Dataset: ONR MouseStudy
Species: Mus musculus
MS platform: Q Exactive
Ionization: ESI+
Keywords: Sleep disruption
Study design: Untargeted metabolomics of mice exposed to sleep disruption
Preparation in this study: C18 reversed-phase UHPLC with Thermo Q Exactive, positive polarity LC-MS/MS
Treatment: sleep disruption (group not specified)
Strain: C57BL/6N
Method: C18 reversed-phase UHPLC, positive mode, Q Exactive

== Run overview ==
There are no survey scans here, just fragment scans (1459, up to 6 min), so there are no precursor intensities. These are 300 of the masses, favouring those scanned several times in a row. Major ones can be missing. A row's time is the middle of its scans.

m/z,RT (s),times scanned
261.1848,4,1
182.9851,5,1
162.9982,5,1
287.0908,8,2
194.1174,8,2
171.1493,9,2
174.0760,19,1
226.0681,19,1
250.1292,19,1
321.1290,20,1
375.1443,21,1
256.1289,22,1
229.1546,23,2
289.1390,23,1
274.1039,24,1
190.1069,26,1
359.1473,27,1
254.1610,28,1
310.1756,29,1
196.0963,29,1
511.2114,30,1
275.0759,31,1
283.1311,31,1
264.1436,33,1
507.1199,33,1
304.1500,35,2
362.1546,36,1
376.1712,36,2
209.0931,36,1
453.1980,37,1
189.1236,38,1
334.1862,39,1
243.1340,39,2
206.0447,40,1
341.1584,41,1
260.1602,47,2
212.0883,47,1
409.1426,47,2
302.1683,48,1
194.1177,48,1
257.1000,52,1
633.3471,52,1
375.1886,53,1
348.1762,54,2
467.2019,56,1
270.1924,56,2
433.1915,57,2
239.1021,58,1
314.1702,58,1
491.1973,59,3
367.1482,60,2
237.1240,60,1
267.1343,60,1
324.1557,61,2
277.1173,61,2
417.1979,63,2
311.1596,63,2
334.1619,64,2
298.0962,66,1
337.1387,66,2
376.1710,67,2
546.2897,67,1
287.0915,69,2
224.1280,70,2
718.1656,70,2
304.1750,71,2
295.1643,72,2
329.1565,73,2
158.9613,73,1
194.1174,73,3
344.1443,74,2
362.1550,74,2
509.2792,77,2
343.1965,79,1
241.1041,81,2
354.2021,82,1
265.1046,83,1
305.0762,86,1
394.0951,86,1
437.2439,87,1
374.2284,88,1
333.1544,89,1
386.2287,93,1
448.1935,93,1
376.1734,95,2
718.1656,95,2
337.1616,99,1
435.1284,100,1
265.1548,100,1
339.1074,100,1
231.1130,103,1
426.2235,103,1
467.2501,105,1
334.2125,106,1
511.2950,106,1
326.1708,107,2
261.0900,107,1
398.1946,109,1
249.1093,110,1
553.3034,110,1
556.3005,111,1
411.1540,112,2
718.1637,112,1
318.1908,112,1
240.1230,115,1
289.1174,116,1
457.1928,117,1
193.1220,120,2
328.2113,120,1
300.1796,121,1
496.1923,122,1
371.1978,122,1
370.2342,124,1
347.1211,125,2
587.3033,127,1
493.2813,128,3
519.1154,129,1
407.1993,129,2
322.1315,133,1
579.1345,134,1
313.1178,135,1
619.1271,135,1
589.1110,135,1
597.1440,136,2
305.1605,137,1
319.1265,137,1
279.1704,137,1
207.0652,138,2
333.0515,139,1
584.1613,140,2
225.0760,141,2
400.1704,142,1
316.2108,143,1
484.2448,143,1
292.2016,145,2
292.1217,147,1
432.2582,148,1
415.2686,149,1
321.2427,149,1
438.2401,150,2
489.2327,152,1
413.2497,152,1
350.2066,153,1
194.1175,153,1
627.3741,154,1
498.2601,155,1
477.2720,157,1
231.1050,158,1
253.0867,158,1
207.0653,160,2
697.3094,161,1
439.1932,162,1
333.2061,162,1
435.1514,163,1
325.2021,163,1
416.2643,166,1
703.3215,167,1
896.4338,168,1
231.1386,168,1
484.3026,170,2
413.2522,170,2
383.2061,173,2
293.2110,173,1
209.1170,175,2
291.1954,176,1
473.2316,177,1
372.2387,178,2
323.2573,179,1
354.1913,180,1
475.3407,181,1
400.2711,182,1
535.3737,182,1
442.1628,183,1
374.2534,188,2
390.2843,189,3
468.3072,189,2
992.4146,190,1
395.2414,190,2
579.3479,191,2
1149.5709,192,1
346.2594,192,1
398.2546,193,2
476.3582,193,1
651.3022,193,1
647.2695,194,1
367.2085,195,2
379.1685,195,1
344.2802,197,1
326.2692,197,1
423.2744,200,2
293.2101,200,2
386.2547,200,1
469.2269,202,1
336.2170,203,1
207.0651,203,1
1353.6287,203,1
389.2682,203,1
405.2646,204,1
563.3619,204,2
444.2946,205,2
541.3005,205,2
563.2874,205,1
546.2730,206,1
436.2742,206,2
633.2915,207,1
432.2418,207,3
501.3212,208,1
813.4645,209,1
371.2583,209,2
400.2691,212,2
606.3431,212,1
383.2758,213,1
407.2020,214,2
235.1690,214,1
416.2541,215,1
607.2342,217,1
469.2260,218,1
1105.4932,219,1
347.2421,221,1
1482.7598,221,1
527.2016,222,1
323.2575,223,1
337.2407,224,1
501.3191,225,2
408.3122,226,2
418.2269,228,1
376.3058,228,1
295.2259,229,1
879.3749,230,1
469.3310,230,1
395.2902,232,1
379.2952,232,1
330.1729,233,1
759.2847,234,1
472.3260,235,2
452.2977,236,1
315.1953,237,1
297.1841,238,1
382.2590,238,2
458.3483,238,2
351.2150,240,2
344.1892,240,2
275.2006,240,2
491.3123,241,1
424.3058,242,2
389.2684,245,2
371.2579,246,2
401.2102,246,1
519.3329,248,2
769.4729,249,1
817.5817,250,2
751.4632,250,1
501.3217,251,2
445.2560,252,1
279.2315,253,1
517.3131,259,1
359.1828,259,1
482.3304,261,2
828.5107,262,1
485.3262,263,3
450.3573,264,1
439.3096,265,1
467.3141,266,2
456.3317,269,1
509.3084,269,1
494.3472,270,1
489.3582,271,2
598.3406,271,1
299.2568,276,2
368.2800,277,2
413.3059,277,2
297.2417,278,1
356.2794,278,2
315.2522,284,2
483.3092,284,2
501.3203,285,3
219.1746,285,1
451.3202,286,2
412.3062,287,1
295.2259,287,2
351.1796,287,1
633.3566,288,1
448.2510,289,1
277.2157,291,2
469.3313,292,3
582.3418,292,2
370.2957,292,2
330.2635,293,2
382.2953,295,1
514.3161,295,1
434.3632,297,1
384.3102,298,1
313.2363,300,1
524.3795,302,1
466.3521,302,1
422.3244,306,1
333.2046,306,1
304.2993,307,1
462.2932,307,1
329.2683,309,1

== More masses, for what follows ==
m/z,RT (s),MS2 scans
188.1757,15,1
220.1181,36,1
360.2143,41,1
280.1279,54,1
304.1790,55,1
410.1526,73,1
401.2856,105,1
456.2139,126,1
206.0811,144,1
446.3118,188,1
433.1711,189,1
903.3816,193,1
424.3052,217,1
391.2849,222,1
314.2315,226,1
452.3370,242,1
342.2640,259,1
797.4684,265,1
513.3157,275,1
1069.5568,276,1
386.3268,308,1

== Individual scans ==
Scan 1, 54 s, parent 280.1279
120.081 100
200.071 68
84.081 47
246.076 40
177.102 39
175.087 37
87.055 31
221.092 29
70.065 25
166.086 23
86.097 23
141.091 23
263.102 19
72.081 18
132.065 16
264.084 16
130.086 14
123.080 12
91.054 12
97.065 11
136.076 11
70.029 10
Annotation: C13H17N3O4, [M+H]+: asparaginyl-phenylalanine or an isomer (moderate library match). NC(=O)CC(N)C(=O)NC(Cc1ccccc1)C(=O)O.
Peaks: 263.102: C13H15N2O4+ (loss of NH3); 221.092: C11H13N2O3+ (loss of C2H5NO); 200.071: C12H10NO2+; 177.102: C10H13N2O+; 175.087: C10H11N2O+; 166.086: C9H12NO2+; 130.086: C6H12NO2+; 120.081: C8H10N+; 91.054: C7H7+; 87.055: C3H7N2O+; 86.097: C5H12N+; 84.081: C5H10N+; 72.081: C4H10N+; 70.065: C4H8N+; 70.029: C3H4NO+

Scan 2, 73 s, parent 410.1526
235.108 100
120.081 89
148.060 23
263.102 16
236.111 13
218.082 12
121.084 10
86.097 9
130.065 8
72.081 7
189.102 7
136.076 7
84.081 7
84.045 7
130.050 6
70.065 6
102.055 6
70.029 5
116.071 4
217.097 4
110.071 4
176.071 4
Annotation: [M+H]+ of C18H23N3O8; probably Asp-Phe-Glu, NC(CC(=O)O)C(=O)NC(Cc1ccccc1)C(=O)NC(CCC(=O)O)C(=O)O or a near isomer.
Peaks: 263.102: C13H15N2O4+; 235.108: C12H15N2O3+; 218.082: C12H12NO3+; 217.097: C12H13N2O2+; 189.102: C11H13N2O+; 148.060: C5H10NO4+; 136.076: C8H10NO+; 130.065: C9H8N+; 130.050: C5H8NO3+; 120.081: C8H10N+; 116.071: C5H10NO2+; 102.055: C4H8NO2+; 86.097: C5H12N+; 84.081: C5H10N+; 84.045: C4H6NO+; 72.081: C4H10N+; 70.065: C4H8N+; 70.029: C3H4NO+

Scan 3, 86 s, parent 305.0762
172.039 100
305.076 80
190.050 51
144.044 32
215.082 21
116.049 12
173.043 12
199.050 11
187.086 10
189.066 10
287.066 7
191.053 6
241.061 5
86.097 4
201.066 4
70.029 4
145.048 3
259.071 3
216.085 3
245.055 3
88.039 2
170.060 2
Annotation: Tentatively 2-(2-oxo-1,2-dihydroquinoline-4-carboxamido)succinic acid, O=C(O)CC(NC(=O)c1cc(O)nc2ccccc12)C(=O)O or a related isomer (C14H12N2O6, [M+H]+).
Possible structures for C14H12N2O6 [M+H]+ (probability): 2-(2-oxo-1,2-dihydroquinoline-4-carboxamido)succinic acid, O=C(O)CC(NC(=O)c1cc(O)nc2ccccc12)C(=O)O 0.30; not listed 0.70
Peaks: 305.076: C14H13N2O6+ precursor; 287.066: C14H11N2O5+ (loss of H2O); 241.061: C13H9N2O3+ (loss of CH2O2 + H2O); 215.082: C12H11N2O2+ (loss of C2H2O4); 201.066: C11H9N2O2+; 199.050: C11H7N2O2+; 190.050: C10H8NO3+; 189.066: C10H9N2O2+; 187.086: C11H11N2O+; 172.039: C10H6NO2+; 144.044: C9H6NO+; 116.049: C8H6N+

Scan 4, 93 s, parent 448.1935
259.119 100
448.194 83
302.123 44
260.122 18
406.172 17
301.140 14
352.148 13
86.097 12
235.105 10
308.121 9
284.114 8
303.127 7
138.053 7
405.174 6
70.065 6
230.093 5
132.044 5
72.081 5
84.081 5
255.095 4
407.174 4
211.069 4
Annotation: Tentatively NC1=NC2NCC(CNc3ccc(C(=O)NC(CCC(=O)O)C(=O)O)cc3)NC2C(=O)N1 (C19H25N7O6, [M+H]+). Class: Carboxylic acids and derivatives.
Possible structures for C19H25N7O6 [M+H]+ (probability): NC1=NC2NCC(CNc3ccc(C(=O)NC(CCC(=O)O)C(=O)O)cc3)NC2C(=O)N1 0.56; not listed 0.44
Peaks: 448.194: C19H26N7O6+ precursor; 406.172: C18H24N5O6+ (loss of CH2N2); 352.148: C14H20N6O5+•; 302.123: C14H16N5O3+; 230.093: C12H12N3O2+; 132.044: C8H6NO+; 86.097: C5H12N+; 84.081: C5H10N+; 72.081: C4H10N+; 70.065: C4H8N+

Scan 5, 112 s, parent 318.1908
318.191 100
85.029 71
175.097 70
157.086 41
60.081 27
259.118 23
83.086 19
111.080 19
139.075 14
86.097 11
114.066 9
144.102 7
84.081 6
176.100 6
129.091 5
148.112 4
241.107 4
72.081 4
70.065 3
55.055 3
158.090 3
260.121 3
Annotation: Tentatively the lipid CAR 8:1;O2 (C15H27NO6, [M+H]+).
Peaks: 318.191: C15H28NO6+ precursor; 259.118: C12H19O6+ (loss of C3H9N); 241.107: C12H17O5+; 175.097: C8H15O4+; 157.086: C8H13O3+; 148.112: C10H14N+; 144.102: C7H14NO2+; 139.075: C8H11O2+; 129.091: C7H13O2+; 111.080: C7H11O+; 86.097: C5H12N+; 85.029: C4H5O2+; 84.081: C5H10N+; 83.086: C6H11+; 72.081: C4H10N+; 70.065: C4H8N+; 60.081: C3H10N+; 55.055: C4H7+

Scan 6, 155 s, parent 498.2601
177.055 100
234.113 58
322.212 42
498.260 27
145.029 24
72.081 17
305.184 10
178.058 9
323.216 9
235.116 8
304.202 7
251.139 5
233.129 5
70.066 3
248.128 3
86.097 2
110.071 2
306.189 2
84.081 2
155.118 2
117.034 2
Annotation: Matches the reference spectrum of Di-feruloyl-spermidine. Formula C27H35N3O6, ion [M+H]+, structure C(=Cc1ccc(O)c(OC)c1)C(=O)NCCCNCCCCNC(=O)C=Cc1ccc(O)c(OC)c1.
Peaks: 498.260: C27H36N3O6+ precursor; 322.212: C17H28N3O3+; 305.184: C17H25N2O3+; 234.113: C13H16NO3+ from *CCCNC(=O)C=Cc1ccc(O)c(OC)c1; 177.055: C10H9O3+ feruloyl acylium; 145.029: C9H5O2+

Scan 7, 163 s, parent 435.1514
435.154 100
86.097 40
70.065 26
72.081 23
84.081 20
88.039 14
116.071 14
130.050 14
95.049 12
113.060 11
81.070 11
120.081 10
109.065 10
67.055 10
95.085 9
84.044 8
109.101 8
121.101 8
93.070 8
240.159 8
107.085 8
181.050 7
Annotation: Tentatively Dicaffeoylputrescine, O=C(C=Cc1ccc(O)c(O)c1)NCCCCNC(=O)C=Cc1ccc(O)c(O)c1 (C22H24N2O6, [M+Na]+). Another ion of the same compound would help confirm this.
Peaks: 435.154: C22H24N2NaO6+ precursor; 181.050: C9H9O4+; 130.050: C5H8NO3+; 120.081: C8H10N+; 116.071: C5H10NO2+; 113.060: C6H9O2+; 109.101: C8H13+; 109.065: C7H9O+; 107.085: C8H11+; 95.085: C7H11+; 95.049: C6H7O+; 93.070: C7H9+; 88.039: C3H6NO2+; 86.097: C5H12N+; 84.081: C5H10N+; 84.044: C4H6NO+; 81.070: C6H9+; 72.081: C4H10N+; 70.065: C4H8N+; 67.055: C5H7+

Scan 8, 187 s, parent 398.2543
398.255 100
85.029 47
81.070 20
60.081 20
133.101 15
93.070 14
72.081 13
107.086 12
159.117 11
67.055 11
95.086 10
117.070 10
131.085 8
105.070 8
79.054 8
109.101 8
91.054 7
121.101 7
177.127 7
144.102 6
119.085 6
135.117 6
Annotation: Level 3: CAR 14:3;O2 | C21H35NO6 | [M+H]+.
Peaks: 398.255: C21H36NO6+ precursor; 177.127: C12H17O+; 159.117: C12H15+; 144.102: C7H14NO2+; 135.117: C10H15+; 133.101: C10H13+; 131.085: C10H11+; 119.085: C9H11+; 117.070: C9H9+; 109.101: C8H13+; 107.086: C8H11+; 105.070: C8H9+; 95.086: C7H11+; 93.070: C7H9+; 91.054: C7H7+; 85.029: C4H5O2+; 81.070: C6H9+; 79.054: C6H7+; 72.081: C4H10N+; 67.055: C5H7+; 60.081: C3H10N+

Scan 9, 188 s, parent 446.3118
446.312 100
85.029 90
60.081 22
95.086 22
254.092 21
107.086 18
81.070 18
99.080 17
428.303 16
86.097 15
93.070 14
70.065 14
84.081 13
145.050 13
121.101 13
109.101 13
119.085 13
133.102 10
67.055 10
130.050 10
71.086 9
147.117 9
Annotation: Likely the lipid CAR 16:1;O3 (C23H43NO7, [M+H]+).
Peaks: 446.312: C23H44NO7+ precursor; 428.303: C23H42NO6+ (loss of H2O); 147.117: C11H15+; 145.050: C6H9O4+; 133.102: C10H13+; 130.050: C5H8NO3+; 119.085: C9H11+; 109.101: C8H13+; 107.086: C8H11+; 99.080: C6H11O+; 95.086: C7H11+; 93.070: C7H9+; 86.097: C5H12N+; 85.029: C4H5O2+; 84.081: C5H10N+; 81.070: C6H9+; 71.086: C5H11+; 70.065: C4H8N+; 67.055: C5H7+; 60.081: C3H10N+

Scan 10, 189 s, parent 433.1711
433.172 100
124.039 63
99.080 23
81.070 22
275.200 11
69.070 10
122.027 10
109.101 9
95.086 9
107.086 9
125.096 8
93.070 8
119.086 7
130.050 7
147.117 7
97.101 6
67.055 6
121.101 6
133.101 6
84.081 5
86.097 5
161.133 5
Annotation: Tentatively COc1cc(C=CC(=O)NCCCCNC(=O)C=Cc2ccc(O)cc2)ccc1O (C23H26N2O5, [M+Na]+). Class: Cinnamic acids and derivatives. Another ion of the same compound would help confirm this.
Peaks: 433.172: C23H26N2NaO5+ precursor; 161.133: C12H17+; 147.117: C11H15+; 133.101: C10H13+; 130.050: C5H8NO3+; 125.096: C8H13O+; 124.039: C6H6NO2+; 119.086: C9H11+; 109.101: C8H13+; 107.086: C8H11+; 99.080: C6H11O+; 97.101: C7H13+; 95.086: C7H11+; 93.070: C7H9+; 86.097: C5H12N+; 84.081: C5H10N+; 81.070: C6H9+; 69.070: C5H9+; 67.055: C5H7+

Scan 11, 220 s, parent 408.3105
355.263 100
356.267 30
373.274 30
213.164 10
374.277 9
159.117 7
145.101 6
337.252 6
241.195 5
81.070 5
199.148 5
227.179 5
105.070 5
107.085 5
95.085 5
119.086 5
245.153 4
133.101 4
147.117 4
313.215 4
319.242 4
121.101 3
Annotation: Tentatively 7alpha-hydroxy-3-oxo-5beta-cholan-24-oate, CC(CCC(=O)O)C1CCC2C3C(O)CC4CC(=O)CCC4(C)C3CCC12C or a related isomer (C24H38O4, [M+NH4]+).
Peaks: 373.274: C24H37O3+ (loss of H2O + NH3); 355.263: C24H35O2+ (loss of 2 H2O + NH3); 337.252: C24H33O+; 213.164: C16H21+; 199.148: C15H19+; 159.117: C12H15+; 145.101: C11H13+; 133.101: C10H13+; 119.086: C9H11+; 107.085: C8H11+; 105.070: C8H9+; 95.085: C7H11+; 81.070: C6H9+

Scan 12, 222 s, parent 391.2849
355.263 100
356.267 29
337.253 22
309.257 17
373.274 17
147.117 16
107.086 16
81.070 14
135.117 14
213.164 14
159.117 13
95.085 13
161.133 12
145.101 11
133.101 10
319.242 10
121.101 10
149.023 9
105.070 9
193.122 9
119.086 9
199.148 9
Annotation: Elutes with scan 11, and together they fit one molecule, C24H38O4, as [M+NH4]+ there and [M+H]+ here. From this scan alone: [M+H]+ of C24H38O4; probably 12-Ketolithocholic acid, CC(CCC(=O)O)C1CCC2C3CCC4CC(O)CCC4(C)C3CC(=O)C12C or a near isomer.
Possible structures for C24H38O4 [M+H]+ (probability): 12-Ketolithocholic acid, CC(CCC(=O)O)C1CCC2C3CCC4CC(O)CCC4(C)C3CC(=O)C12C 0.29; CC(CCC(=O)O)C1CCC2C3CCC4CCCCC4(C)C3C(=O)C(O)C12C 0.07; 3beta-Hydroxy-11-oxo-5beta-cholan-24-oic Acid, CC(CCC(=O)O)C1CCC2C3CCC4CC(O)CCC4(C)C3C(=O)CC12C 0.04; 3a,7k-chenodeoxy-cholic-acid, CC(CCC(=O)O)C1CCC2C3C(=O)CC4CC(O)CCC4(C)C3CCC12C 0.04; 7beta-Hydroxy-12-oxo-5beta-cholan-24-oic Acid, CC(CCC(=O)O)C1CCC2C3C(O)CC4CCCCC4(C)C3CC(=O)C12C 0.04; not listed 0.52
Peaks: 373.274: C24H37O3+ (loss of H2O); 355.263: C24H35O2+ (loss of 2 H2O); 337.253: C24H33O+ (loss of 3 H2O); 319.242: C24H31+; 309.257: C23H33+; 213.164: C16H21+; 199.148: C15H19+; 193.122: C12H17O2+; 161.133: C12H17+; 159.117: C12H15+; 149.023: C8H5O3+; 147.117: C11H15+; 145.101: C11H13+; 135.117: C10H15+; 133.101: C10H13+; 119.086: C9H11+; 107.086: C8H11+; 105.070: C8H9+; 95.085: C7H11+; 81.070: C6H9+

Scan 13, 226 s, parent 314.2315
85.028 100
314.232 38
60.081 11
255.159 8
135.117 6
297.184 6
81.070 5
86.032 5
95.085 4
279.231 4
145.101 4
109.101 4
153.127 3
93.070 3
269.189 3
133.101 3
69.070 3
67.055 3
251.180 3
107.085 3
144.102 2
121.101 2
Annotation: Lipid: CAR 10:1 (C17H31NO4, [M+H]+).
Peaks: 314.232: C17H32NO4+ precursor; 255.159: C14H23O4+ (loss of C3H9N); 135.117: C10H15+; 95.085: C7H11+; 85.028: C4H5O2+; 81.070: C6H9+; 60.081: C3H10N+

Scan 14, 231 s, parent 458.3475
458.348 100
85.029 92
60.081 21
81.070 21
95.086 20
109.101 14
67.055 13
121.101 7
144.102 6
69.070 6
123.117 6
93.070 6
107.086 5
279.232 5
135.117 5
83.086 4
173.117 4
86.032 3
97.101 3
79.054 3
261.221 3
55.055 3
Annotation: Lipid: CAR 18:1;O2 (C25H47NO6, [M+H]+).
Peaks: 458.348: C25H48NO6+ precursor; 279.232: C18H31O2+; 173.117: C9H17O3+; 144.102: C7H14NO2+; 135.117: C10H15+; 123.117: C9H15+; 109.101: C8H13+; 107.086: C8H11+; 95.086: C7H11+; 93.070: C7H9+; 85.029: C4H5O2+; 83.086: C6H11+; 81.070: C6H9+; 69.070: C5H9+; 67.055: C5H7+; 60.081: C3H10N+

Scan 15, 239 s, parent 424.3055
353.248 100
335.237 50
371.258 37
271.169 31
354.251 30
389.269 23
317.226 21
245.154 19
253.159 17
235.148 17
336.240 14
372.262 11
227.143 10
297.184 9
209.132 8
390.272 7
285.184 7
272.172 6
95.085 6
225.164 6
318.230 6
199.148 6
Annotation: Tentatively 7-Ketodeoxycholic acid, CC(CCC(=O)O)C1CCC2C3C(=O)CC4CC(O)CCC4(C)C3CC(O)C12C (C24H38O5, [M+NH4]+).
Possible structures for C24H38O5 [M+NH4]+ (probability): 7-Ketodeoxycholic acid, CC(CCC(=O)O)C1CCC2C3C(=O)CC4CC(O)CCC4(C)C3CC(O)C12C 0.67; not listed 0.33
Peaks: 389.269: C24H37O4+ (loss of H2O + NH3); 371.258: C24H35O3+ (loss of 2 H2O + NH3); 353.248: C24H33O2+; 335.237: C24H31O+; 227.143: C16H19O+; 225.164: C17H21+; 209.132: C16H17+; 199.148: C15H19+; 95.085: C7H11+

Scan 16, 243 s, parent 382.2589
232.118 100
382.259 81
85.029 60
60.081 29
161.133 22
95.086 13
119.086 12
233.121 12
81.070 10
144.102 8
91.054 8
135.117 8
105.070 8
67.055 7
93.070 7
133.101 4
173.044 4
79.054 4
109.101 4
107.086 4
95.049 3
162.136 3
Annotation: Lipid: CAR 14:3;O (C21H35NO5, [M+H]+). The places of the oxygens and of any double bond are not determined.
Peaks: 382.259: C21H36NO5+ precursor; 232.118: C10H18NO5+; 173.044: C7H9O5+; 161.133: C12H17+; 144.102: C7H14NO2+; 135.117: C10H15+; 133.101: C10H13+; 119.086: C9H11+; 105.070: C8H9+; 95.086: C7H11+; 93.070: C7H9+; 91.054: C7H7+; 85.029: C4H5O2+; 81.070: C6H9+; 79.054: C6H7+; 67.055: C5H7+; 60.081: C3H10N+

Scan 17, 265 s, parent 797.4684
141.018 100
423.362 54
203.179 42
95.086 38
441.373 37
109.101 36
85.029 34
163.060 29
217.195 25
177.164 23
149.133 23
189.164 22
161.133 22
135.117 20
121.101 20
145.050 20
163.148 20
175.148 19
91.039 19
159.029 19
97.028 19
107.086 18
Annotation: Tentatively Soyasaponin III, CC1(C)CC(O)C2(C)CCC3(C)C(=CCC4C5(C)CCC(OC6OC(C(=O)O)C(O)C(O)C6OC6OC(CO)C(O)C(O)C6O)C(C)(CO)C5CCC43C)C2C1 or a related isomer (C42H68O14, [M+H]+).
Possible structures for C42H68O14 [M+H]+ (probability): Soyasaponin III, CC1(C)CC(O)C2(C)CCC3(C)C(=CCC4C5(C)CCC(OC6OC(C(=O)O)C(O)C(O)C6OC6OC(CO)C(O)C(O)C6O)C(C)(CO)C5CCC43C)C2C1 0.29; not listed 0.71
Peaks: 441.373: C30H49O2+; 423.362: C30H47O+; 217.195: C16H25+; 203.179: C15H23+; 189.164: C14H21+; 177.164: C13H21+; 175.148: C13H19+; 163.148: C12H19+; 163.060: C6H11O5+; 161.133: C12H17+; 159.029: C6H7O5+; 149.133: C11H17+; 145.050: C6H9O4+; 141.018: C6H5O4+; 135.117: C10H15+; 109.101: C8H13+; 107.086: C8H11+; 97.028: C5H5O2+; 95.086: C7H11+; 91.039: C3H7O3+; 85.029: C4H5O2+

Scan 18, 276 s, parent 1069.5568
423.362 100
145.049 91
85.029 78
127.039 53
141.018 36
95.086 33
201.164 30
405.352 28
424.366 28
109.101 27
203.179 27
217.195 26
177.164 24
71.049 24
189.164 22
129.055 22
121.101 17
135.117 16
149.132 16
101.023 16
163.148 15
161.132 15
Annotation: [M+H]+ of C54H84O21; probably Soyasaponin bg, CC1=C(O)C(=O)CC(OC2CC(C)(C)CC3C4=CCC5C6(C)CCC(OC7OC(C(=O)O)C(O)C(O)C7OC7OC(CO)C(O)C(O)C7OC7OC(C)C(O)C(O)C7O)C(C)(CO)C6CCC5(C)C4(C)CCC23C)O1 or a near isomer.
Possible structures (probability): Soyasaponin bg, CC1=C(O)C(=O)CC(OC2CC(C)(C)CC3C4=CCC5C6(C)CCC(OC7OC(C(=O)O)C(O)C(O)C7OC7OC(CO)C(O)C(O)C7OC7OC(C)C(O)C(O)C7O)C(C)(CO)C6CCC5(C)C4(C)CCC23C)O1 as [M+H]+ 0.21; Primulic acid, CC1OC(OC2C(OC3CCC4(C)C(CCC5(C)C4CC=C4C6CC(C)(C)CCC6(CO)C(O)CC45C)C3(C)C)OC(C(=O)O)C(OC3OC(COC4OC(CO)C(O)C(O)C4O)C(O)C(O)C3O)C2O)C(O)C(O)C1O as [M+H-2H2O]+ 0.03; not listed 0.76
Peaks: 423.362: C30H47O+; 405.352: C30H45+; 217.195: C16H25+; 203.179: C15H23+; 201.164: C15H21+; 189.164: C14H21+; 177.164: C13H21+; 163.148: C12H19+; 161.132: C12H17+; 149.132: C11H17+; 145.049: C6H9O4+; 141.018: C6H5O4+; 135.117: C10H15+; 129.055: C6H9O3+; 127.039: C6H7O3+; 109.101: C8H13+; 101.023: C4H5O3+; 95.086: C7H11+; 85.029: C4H5O2+; 71.049: C4H7O+

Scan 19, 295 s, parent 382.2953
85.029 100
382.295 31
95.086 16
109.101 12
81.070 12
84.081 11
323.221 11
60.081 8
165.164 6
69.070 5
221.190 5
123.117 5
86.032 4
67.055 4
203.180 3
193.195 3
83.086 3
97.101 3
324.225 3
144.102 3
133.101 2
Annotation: CAR 15:2, C22H39NO4, [M+H]+; acylcarnitine by its class-specific fragments.
Peaks: 382.295: C22H40NO4+ precursor; 323.221: C19H31O4+ (loss of C3H9N); 221.190: C15H25O+; 165.164: C12H21+; 123.117: C9H15+; 109.101: C8H13+; 95.086: C7H11+; 85.029: C4H5O2+; 84.081: C5H10N+; 81.070: C6H9+; 69.070: C5H9+; 60.081: C3H10N+

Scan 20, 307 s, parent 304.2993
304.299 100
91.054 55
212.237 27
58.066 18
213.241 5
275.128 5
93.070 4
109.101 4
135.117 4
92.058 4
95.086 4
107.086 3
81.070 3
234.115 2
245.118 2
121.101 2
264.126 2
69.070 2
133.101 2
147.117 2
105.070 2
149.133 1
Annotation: Benzododecinium, CCCCCCCCCCCC[N+](C)(C)Cc1ccccc1 or a close isomer (C21H38N, [M]+).
Peaks: 304.299: C21H38N+ precursor; 212.237: C14H30N+ (loss of C7H8); 135.117: C10H15+; 109.101: C8H13+; 107.086: C8H11+; 95.086: C7H11+; 93.070: C7H9+; 91.054: C7H7+; 81.070: C6H9+; 58.066: C3H8N+

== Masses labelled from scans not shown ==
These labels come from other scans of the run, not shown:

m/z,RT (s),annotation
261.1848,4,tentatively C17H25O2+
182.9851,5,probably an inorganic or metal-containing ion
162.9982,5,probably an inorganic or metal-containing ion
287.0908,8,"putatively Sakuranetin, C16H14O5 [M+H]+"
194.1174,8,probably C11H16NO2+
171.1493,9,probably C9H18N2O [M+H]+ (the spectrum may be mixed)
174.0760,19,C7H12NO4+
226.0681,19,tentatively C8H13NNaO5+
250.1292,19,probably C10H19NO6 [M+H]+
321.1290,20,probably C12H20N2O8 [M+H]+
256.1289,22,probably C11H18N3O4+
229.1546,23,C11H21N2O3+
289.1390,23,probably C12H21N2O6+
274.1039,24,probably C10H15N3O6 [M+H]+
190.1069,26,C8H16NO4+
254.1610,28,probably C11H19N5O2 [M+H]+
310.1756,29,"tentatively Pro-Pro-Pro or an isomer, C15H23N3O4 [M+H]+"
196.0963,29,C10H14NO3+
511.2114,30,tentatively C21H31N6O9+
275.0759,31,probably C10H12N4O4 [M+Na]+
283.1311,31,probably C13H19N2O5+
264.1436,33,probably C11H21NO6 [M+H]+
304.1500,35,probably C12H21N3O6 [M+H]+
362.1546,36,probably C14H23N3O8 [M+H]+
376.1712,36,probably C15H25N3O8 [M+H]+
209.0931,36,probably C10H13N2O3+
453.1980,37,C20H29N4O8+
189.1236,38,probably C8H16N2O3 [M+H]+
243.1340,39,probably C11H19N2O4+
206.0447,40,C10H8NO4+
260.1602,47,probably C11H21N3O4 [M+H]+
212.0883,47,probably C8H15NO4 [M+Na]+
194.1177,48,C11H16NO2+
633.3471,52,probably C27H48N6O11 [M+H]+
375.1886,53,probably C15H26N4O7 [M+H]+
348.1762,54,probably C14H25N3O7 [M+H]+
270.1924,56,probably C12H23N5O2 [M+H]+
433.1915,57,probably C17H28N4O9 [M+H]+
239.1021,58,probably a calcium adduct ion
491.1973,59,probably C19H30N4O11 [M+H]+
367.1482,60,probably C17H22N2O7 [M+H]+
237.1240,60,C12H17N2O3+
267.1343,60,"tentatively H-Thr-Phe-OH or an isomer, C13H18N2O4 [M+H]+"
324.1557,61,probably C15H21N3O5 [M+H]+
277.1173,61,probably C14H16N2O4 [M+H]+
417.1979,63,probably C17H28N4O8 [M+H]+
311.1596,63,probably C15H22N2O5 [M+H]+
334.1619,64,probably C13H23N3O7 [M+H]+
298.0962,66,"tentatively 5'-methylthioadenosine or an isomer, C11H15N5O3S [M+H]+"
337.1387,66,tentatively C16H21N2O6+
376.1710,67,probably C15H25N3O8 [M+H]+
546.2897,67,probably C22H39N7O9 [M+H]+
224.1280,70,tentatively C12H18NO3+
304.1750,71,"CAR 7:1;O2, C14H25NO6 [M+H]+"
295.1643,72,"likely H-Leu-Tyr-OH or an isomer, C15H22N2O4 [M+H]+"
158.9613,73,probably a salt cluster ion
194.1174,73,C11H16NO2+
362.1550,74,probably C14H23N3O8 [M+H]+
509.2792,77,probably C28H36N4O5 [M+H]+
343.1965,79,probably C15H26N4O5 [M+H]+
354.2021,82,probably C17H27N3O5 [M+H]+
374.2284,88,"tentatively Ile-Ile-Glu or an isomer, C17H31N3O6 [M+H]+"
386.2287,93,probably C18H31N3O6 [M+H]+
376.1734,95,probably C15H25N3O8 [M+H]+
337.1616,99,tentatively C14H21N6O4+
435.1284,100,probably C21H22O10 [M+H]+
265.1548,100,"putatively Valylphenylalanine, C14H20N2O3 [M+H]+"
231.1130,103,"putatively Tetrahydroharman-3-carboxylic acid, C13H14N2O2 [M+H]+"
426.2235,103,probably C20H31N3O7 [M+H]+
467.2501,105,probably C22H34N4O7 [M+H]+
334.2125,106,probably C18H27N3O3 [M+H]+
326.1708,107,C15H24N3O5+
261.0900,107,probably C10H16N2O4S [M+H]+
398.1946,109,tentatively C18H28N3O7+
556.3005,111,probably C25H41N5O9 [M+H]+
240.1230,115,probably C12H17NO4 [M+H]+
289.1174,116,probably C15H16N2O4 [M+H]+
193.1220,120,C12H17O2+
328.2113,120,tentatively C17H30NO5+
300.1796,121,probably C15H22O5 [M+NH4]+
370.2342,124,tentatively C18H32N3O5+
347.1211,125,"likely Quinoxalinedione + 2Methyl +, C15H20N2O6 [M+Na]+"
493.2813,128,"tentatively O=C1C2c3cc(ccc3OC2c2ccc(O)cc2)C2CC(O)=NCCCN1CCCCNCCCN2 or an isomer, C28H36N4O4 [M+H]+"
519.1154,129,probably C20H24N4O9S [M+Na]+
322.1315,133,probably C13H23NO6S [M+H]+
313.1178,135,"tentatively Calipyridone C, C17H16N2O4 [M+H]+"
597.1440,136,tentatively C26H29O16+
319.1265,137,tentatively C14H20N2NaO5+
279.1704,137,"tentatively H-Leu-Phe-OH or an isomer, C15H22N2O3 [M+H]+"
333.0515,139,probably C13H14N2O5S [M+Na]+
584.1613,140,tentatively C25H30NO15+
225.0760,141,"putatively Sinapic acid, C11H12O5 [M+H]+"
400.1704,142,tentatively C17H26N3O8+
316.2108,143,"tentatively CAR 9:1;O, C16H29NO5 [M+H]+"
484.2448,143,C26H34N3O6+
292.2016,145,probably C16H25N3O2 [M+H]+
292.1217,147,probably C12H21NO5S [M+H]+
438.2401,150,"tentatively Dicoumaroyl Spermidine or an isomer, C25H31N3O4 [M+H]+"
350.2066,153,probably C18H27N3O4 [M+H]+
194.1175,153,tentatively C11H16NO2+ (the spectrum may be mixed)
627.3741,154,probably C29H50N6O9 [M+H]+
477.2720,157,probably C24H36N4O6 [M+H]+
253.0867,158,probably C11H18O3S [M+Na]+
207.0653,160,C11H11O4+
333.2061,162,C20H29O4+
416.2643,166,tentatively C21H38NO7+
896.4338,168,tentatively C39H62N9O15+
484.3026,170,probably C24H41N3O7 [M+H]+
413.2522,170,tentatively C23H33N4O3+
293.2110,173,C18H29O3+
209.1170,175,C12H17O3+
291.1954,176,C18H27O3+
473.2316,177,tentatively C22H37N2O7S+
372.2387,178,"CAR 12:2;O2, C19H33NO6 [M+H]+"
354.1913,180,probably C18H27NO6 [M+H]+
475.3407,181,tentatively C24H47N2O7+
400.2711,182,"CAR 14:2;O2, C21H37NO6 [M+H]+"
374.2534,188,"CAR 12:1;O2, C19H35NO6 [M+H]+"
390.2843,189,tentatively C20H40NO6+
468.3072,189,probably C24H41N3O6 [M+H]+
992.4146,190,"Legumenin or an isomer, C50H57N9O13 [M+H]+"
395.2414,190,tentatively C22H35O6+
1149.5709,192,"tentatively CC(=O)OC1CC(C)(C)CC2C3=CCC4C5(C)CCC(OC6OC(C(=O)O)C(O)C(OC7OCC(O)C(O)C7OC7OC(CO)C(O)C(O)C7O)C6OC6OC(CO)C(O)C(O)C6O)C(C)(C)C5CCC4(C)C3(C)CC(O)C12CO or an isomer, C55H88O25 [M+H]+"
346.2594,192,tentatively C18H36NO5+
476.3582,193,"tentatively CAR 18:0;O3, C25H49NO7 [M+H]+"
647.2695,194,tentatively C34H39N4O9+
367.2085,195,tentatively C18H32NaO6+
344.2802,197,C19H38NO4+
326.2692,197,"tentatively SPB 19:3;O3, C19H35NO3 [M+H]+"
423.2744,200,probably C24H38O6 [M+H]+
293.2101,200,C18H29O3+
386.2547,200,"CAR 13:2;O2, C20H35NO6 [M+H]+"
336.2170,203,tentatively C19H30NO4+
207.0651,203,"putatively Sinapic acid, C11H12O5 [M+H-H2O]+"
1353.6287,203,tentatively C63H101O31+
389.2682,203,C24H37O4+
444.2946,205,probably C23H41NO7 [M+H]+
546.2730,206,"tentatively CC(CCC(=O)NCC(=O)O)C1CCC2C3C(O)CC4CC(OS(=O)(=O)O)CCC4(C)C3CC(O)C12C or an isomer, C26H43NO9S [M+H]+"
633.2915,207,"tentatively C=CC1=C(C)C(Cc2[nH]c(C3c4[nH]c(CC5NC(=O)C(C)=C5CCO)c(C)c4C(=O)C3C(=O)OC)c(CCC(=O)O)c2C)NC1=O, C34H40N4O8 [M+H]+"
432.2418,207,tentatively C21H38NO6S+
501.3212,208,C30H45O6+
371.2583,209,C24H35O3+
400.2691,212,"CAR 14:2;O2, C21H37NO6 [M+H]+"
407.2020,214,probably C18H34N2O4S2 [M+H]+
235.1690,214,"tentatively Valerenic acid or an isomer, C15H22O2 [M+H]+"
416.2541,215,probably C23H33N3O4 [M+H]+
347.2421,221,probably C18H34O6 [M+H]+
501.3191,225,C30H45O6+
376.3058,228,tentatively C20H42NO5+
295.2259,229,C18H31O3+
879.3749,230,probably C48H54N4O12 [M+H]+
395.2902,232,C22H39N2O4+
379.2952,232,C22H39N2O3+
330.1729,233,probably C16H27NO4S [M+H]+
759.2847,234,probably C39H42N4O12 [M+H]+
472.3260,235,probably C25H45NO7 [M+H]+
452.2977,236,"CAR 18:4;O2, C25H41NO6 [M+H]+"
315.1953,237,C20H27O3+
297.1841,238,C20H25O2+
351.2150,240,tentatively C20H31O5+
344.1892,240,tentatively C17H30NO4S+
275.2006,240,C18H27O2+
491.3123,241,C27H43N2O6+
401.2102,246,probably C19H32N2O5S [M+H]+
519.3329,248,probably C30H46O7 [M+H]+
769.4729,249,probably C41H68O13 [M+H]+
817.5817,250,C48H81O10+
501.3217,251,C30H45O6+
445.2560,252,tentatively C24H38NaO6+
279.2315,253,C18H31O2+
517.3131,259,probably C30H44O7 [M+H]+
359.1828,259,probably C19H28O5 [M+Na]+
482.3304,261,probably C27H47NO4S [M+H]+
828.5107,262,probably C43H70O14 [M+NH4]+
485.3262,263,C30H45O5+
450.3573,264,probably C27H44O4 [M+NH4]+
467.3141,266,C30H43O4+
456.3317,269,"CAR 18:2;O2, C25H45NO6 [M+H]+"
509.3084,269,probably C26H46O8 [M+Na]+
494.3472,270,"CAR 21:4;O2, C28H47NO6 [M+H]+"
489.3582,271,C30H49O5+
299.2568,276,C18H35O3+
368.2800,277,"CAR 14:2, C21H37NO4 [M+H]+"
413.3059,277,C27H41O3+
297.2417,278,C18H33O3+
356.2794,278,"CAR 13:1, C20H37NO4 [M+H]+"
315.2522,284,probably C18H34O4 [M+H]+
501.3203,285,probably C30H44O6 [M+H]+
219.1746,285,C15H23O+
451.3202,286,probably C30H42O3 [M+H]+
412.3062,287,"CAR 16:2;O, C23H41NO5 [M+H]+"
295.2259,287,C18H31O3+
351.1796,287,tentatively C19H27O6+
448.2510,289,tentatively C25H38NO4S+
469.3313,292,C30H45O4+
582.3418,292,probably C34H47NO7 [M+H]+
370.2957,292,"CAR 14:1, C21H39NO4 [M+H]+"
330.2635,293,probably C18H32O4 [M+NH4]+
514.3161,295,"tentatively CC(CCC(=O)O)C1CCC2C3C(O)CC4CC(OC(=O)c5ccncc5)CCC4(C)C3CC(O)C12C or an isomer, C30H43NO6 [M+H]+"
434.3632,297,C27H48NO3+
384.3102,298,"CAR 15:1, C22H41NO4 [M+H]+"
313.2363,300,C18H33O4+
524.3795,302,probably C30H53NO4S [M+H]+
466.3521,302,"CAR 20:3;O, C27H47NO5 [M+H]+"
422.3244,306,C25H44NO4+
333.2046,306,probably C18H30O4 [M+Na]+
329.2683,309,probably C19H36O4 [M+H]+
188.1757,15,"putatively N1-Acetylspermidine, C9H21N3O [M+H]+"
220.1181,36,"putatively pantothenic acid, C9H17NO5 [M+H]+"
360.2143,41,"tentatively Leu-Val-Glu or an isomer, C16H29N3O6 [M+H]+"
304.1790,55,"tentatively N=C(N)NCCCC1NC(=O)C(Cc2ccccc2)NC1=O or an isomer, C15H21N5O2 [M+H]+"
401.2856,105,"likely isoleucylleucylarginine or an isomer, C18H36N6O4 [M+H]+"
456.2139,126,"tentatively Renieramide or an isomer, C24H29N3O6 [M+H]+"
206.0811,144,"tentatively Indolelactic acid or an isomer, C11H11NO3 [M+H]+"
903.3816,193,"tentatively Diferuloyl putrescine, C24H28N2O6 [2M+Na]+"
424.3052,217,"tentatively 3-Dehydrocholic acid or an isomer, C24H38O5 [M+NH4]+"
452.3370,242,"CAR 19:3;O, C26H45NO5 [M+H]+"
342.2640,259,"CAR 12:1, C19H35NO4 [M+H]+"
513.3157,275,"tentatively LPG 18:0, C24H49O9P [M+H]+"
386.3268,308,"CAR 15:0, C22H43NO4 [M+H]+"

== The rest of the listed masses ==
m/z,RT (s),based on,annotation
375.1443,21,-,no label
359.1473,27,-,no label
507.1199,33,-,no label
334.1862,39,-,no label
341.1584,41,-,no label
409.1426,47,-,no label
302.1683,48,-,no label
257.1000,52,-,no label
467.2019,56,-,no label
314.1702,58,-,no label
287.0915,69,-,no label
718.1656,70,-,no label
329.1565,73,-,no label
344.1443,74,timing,probably [M+H-H2O]+ of the molecule that gives 362.1550 (C14H23N3O8)
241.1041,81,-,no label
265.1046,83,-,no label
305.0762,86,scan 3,"tentatively 2-(2-oxo-1,2-dihydroquinoline-4-carboxamido)succinic acid or an isomer, C14H12N2O6 [M+H]+"
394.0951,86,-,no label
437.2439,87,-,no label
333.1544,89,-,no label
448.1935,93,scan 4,"tentatively NC1=NC2NCC(CNc3ccc(C(=O)NC(CCC(=O)O)C(=O)O)cc3)NC2C(=O)N1, C19H25N7O6 [M+H]+"
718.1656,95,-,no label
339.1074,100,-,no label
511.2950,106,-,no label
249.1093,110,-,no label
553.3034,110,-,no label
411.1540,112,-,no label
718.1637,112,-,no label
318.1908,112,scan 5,"tentatively CAR 8:1;O2, C15H27NO6 [M+H]+"
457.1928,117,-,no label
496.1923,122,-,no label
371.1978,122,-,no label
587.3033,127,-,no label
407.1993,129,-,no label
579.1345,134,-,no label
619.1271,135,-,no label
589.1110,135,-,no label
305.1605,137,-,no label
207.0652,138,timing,probably [M+H-H2O]+ of the molecule that gives 225.0760 (putatively Sinapic acid)
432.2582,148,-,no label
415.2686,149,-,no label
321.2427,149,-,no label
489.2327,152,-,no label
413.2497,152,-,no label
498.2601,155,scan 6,"putatively Di-feruloyl-spermidine, C27H35N3O6 [M+H]+"
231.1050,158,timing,probably [M+H]+ of the molecule that gives 253.0867 (C11H18O3S)
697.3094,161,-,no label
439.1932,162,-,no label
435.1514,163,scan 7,"tentatively Dicaffeoylputrescine, C22H24N2O6 [M+Na]+"
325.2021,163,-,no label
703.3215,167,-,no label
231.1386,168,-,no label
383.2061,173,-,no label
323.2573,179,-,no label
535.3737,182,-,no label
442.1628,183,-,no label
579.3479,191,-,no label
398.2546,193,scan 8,"CAR 14:3;O2, C21H35NO6 [M+H]+"
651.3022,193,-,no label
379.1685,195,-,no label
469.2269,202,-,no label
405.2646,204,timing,probably [M+H-H2O]+ of the molecule that gives 423.2744 (C24H38O6)
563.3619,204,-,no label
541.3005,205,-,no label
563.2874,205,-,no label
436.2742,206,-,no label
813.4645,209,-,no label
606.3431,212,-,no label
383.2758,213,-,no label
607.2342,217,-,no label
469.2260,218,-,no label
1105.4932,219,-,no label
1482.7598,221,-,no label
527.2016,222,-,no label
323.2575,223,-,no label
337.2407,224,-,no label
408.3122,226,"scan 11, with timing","tentatively 7alpha-hydroxy-3-oxo-5beta-cholan-24-oate or an isomer, C24H38O4 [M+NH4]+, though it may just be [M+NH4]+ of the molecule that gives 391.2849 (likely 12-Ketolithocholic acid or an isomer)"
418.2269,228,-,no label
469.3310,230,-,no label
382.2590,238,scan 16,"CAR 14:3;O, C21H35NO5 [M+H]+"
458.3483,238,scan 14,"CAR 18:1;O2, C25H47NO6 [M+H]+"
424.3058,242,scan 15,"tentatively 7-Ketodeoxycholic acid, C24H38O5 [M+NH4]+"
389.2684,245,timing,probably [M+H-H2O]+ of the molecule that gives 424.3058 (tentatively 7-Ketodeoxycholic acid)
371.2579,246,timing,probably [M+H-2H2O]+ of the molecule that gives 424.3058 (tentatively 7-Ketodeoxycholic acid)
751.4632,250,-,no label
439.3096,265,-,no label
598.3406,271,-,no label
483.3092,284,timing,probably [M+H-H2O]+ of the molecule that gives 501.3203 (C30H44O6)
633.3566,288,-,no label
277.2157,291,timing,probably [M+H-2H2O]+ of the molecule that gives 330.2635 (C18H32O4)
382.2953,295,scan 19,"CAR 15:2, C22H39NO4 [M+H]+"
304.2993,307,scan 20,"Benzododecinium or an isomer, C21H38N [M]+, usually a lab contaminant"
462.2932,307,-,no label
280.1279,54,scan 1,"tentatively asparaginyl-phenylalanine or an isomer, C13H17N3O4 [M+H]+"
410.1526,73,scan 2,"likely Asp-Phe-Glu or an isomer, C18H23N3O8 [M+H]+"
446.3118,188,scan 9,"likely CAR 16:1;O3, C23H43NO7 [M+H]+"
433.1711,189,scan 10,"tentatively COc1cc(C=CC(=O)NCCCCNC(=O)C=Cc2ccc(O)cc2)ccc1O, C23H26N2O5 [M+Na]+"
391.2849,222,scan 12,"likely 12-Ketolithocholic acid or an isomer, C24H38O4 [M+H]+"
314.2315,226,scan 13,"CAR 10:1, C17H31NO4 [M+H]+"
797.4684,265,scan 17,"tentatively Soyasaponin III or an isomer, C42H68O14 [M+H]+"
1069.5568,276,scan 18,"likely Soyasaponin bg or an isomer, C54H84O21 [M+H]+"

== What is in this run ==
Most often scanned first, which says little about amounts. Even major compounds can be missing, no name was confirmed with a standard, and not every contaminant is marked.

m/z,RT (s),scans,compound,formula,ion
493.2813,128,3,tentatively O=C1C2c3cc(ccc3OC2c2ccc(O)cc2)C2CC(O)=NCCCN1CCCCNCCCN2 or an isomer,C28H36N4O4,[M+H]+
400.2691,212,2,CAR 14:2;O2,C21H37NO6,[M+H]+
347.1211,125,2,likely Quinoxalinedione + 2Methyl +,C15H20N2O6,[M+Na]+
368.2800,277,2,CAR 14:2,C21H37NO4,[M+H]+
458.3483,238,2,CAR 18:1;O2,C25H47NO6,[M+H]+
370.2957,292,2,CAR 14:1,C21H39NO4,[M+H]+
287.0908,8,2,putatively Sakuranetin,C16H14O5,[M+H]+
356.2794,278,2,CAR 13:1,C20H37NO4,[M+H]+
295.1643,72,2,likely H-Leu-Tyr-OH or an isomer,C15H22N2O4,[M+H]+
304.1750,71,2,CAR 7:1;O2,C14H25NO6,[M+H]+
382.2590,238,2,CAR 14:3;O,C21H35NO5,[M+H]+
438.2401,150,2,tentatively Dicoumaroyl Spermidine or an isomer,C25H31N3O4,[M+H]+
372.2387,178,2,CAR 12:2;O2,C19H33NO6,[M+H]+
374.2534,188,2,CAR 12:1;O2,C19H35NO6,[M+H]+
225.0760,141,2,putatively Sinapic acid,C11H12O5,[M+H]+
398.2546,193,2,CAR 14:3;O2,C21H35NO6,[M+H]+
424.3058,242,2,tentatively 7-Ketodeoxycholic acid,C24H38O5,[M+NH4]+
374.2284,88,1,tentatively Ile-Ile-Glu or an isomer,C17H31N3O6,[M+H]+
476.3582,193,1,tentatively CAR 18:0;O3,C25H49NO7,[M+H]+
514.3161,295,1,tentatively CC(CCC(=O)O)C1CCC2C3C(O)CC4CC(OC(=O)c5ccncc5)CCC4(C)C3CC(O)C12C or an isomer,C30H43NO6,[M+H]+
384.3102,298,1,CAR 15:1,C22H41NO4,[M+H]+
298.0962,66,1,tentatively 5'-methylthioadenosine or an isomer,C11H15N5O3S,[M+H]+
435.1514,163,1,tentatively Dicaffeoylputrescine,C22H24N2O6,[M+Na]+
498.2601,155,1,putatively Di-feruloyl-spermidine,C27H35N3O6,[M+H]+
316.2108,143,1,tentatively CAR 9:1;O,C16H29NO5,[M+H]+
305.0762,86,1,"tentatively 2-(2-oxo-1,2-dihydroquinoline-4-carboxamido)succinic acid or an isomer",C14H12N2O6,[M+H]+
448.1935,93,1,tentatively NC1=NC2NCC(CNc3ccc(C(=O)NC(CCC(=O)O)C(=O)O)cc3)NC2C(=O)N1,C19H25N7O6,[M+H]+
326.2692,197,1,tentatively SPB 19:3;O3,C19H35NO3,[M+H]+
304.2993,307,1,"Benzododecinium or an isomer, usually a lab contaminant",C21H38N,[M]+
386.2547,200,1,CAR 13:2;O2,C20H35NO6,[M+H]+
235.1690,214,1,tentatively Valerenic acid or an isomer,C15H22O2,[M+H]+
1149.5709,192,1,tentatively CC(=O)OC1CC(C)(C)CC2C3=CCC4C5(C)CCC(OC6OC(C(=O)O)C(O)C(OC7OCC(O)C(O)C7OC7OC(CO)C(O)C(O)C7O)C6OC6OC(CO)C(O)C(O)C6O)C(C)(C)C5CCC4(C)C3(C)CC(O)C12CO or an isomer,C55H88O25,[M+H]+
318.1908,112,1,tentatively CAR 8:1;O2,C15H27NO6,[M+H]+
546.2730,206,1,tentatively CC(CCC(=O)NCC(=O)O)C1CCC2C3C(O)CC4CC(OS(=O)(=O)O)CCC4(C)C3CC(O)C12C or an isomer,C26H43NO9S,[M+H]+
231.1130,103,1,putatively Tetrahydroharman-3-carboxylic acid,C13H14N2O2,[M+H]+
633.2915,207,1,tentatively C=CC1=C(C)C(Cc2[nH]c(C3c4[nH]c(CC5NC(=O)C(C)=C5CCO)c(C)c4C(=O)C3C(=O)OC)c(CCC(=O)O)c2C)NC1=O,C34H40N4O8,[M+H]+
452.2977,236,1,CAR 18:4;O2,C25H41NO6,[M+H]+
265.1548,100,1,putatively Valylphenylalanine,C14H20N2O3,[M+H]+
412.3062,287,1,CAR 16:2;O,C23H41NO5,[M+H]+
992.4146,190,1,Legumenin or an isomer,C50H57N9O13,[M+H]+
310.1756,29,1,tentatively Pro-Pro-Pro or an isomer,C15H23N3O4,[M+H]+
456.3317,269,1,CAR 18:2;O2,C25H45NO6,[M+H]+
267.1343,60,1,tentatively H-Thr-Phe-OH or an isomer,C13H18N2O4,[M+H]+
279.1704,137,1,tentatively H-Leu-Phe-OH or an isomer,C15H22N2O3,[M+H]+
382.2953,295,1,CAR 15:2,C22H39NO4,[M+H]+
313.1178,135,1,tentatively Calipyridone C,C17H16N2O4,[M+H]+
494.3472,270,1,CAR 21:4;O2,C28H47NO6,[M+H]+
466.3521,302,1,CAR 20:3;O,C27H47NO5,[M+H]+
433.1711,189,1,tentatively COc1cc(C=CC(=O)NCCCCNC(=O)C=Cc2ccc(O)cc2)ccc1O,C23H26N2O5,[M+Na]+
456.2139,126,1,tentatively Renieramide or an isomer,C24H29N3O6,[M+H]+
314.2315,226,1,CAR 10:1,C17H31NO4,[M+H]+
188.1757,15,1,putatively N1-Acetylspermidine,C9H21N3O,[M+H]+
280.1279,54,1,tentatively asparaginyl-phenylalanine or an isomer,C13H17N3O4,[M+H]+
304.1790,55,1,tentatively N=C(N)NCCCC1NC(=O)C(Cc2ccccc2)NC1=O or an isomer,C15H21N5O2,[M+H]+
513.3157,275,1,tentatively LPG 18:0,C24H49O9P,[M+H]+
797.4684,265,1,tentatively Soyasaponin III or an isomer,C42H68O14,[M+H]+
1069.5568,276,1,likely Soyasaponin bg or an isomer,C54H84O21,[M+H]+
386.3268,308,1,CAR 15:0,C22H43NO4,[M+H]+
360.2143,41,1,tentatively Leu-Val-Glu or an isomer,C16H29N3O6,[M+H]+
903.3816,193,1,tentatively Diferuloyl putrescine,C24H28N2O6,[2M+Na]+
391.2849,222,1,likely 12-Ketolithocholic acid or an isomer,C24H38O4,[M+H]+
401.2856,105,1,likely isoleucylleucylarginine or an isomer,C18H36N6O4,[M+H]+
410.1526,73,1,likely Asp-Phe-Glu or an isomer,C18H23N3O8,[M+H]+
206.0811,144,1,tentatively Indolelactic acid or an isomer,C11H11NO3,[M+H]+
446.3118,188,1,likely CAR 16:1;O3,C23H43NO7,[M+H]+
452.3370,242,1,CAR 19:3;O,C26H45NO5,[M+H]+
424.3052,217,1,tentatively 3-Dehydrocholic acid or an isomer,C24H38O5,[M+NH4]+
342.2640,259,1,CAR 12:1,C19H35NO4,[M+H]+
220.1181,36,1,putatively pantothenic acid,C9H17NO5,[M+H]+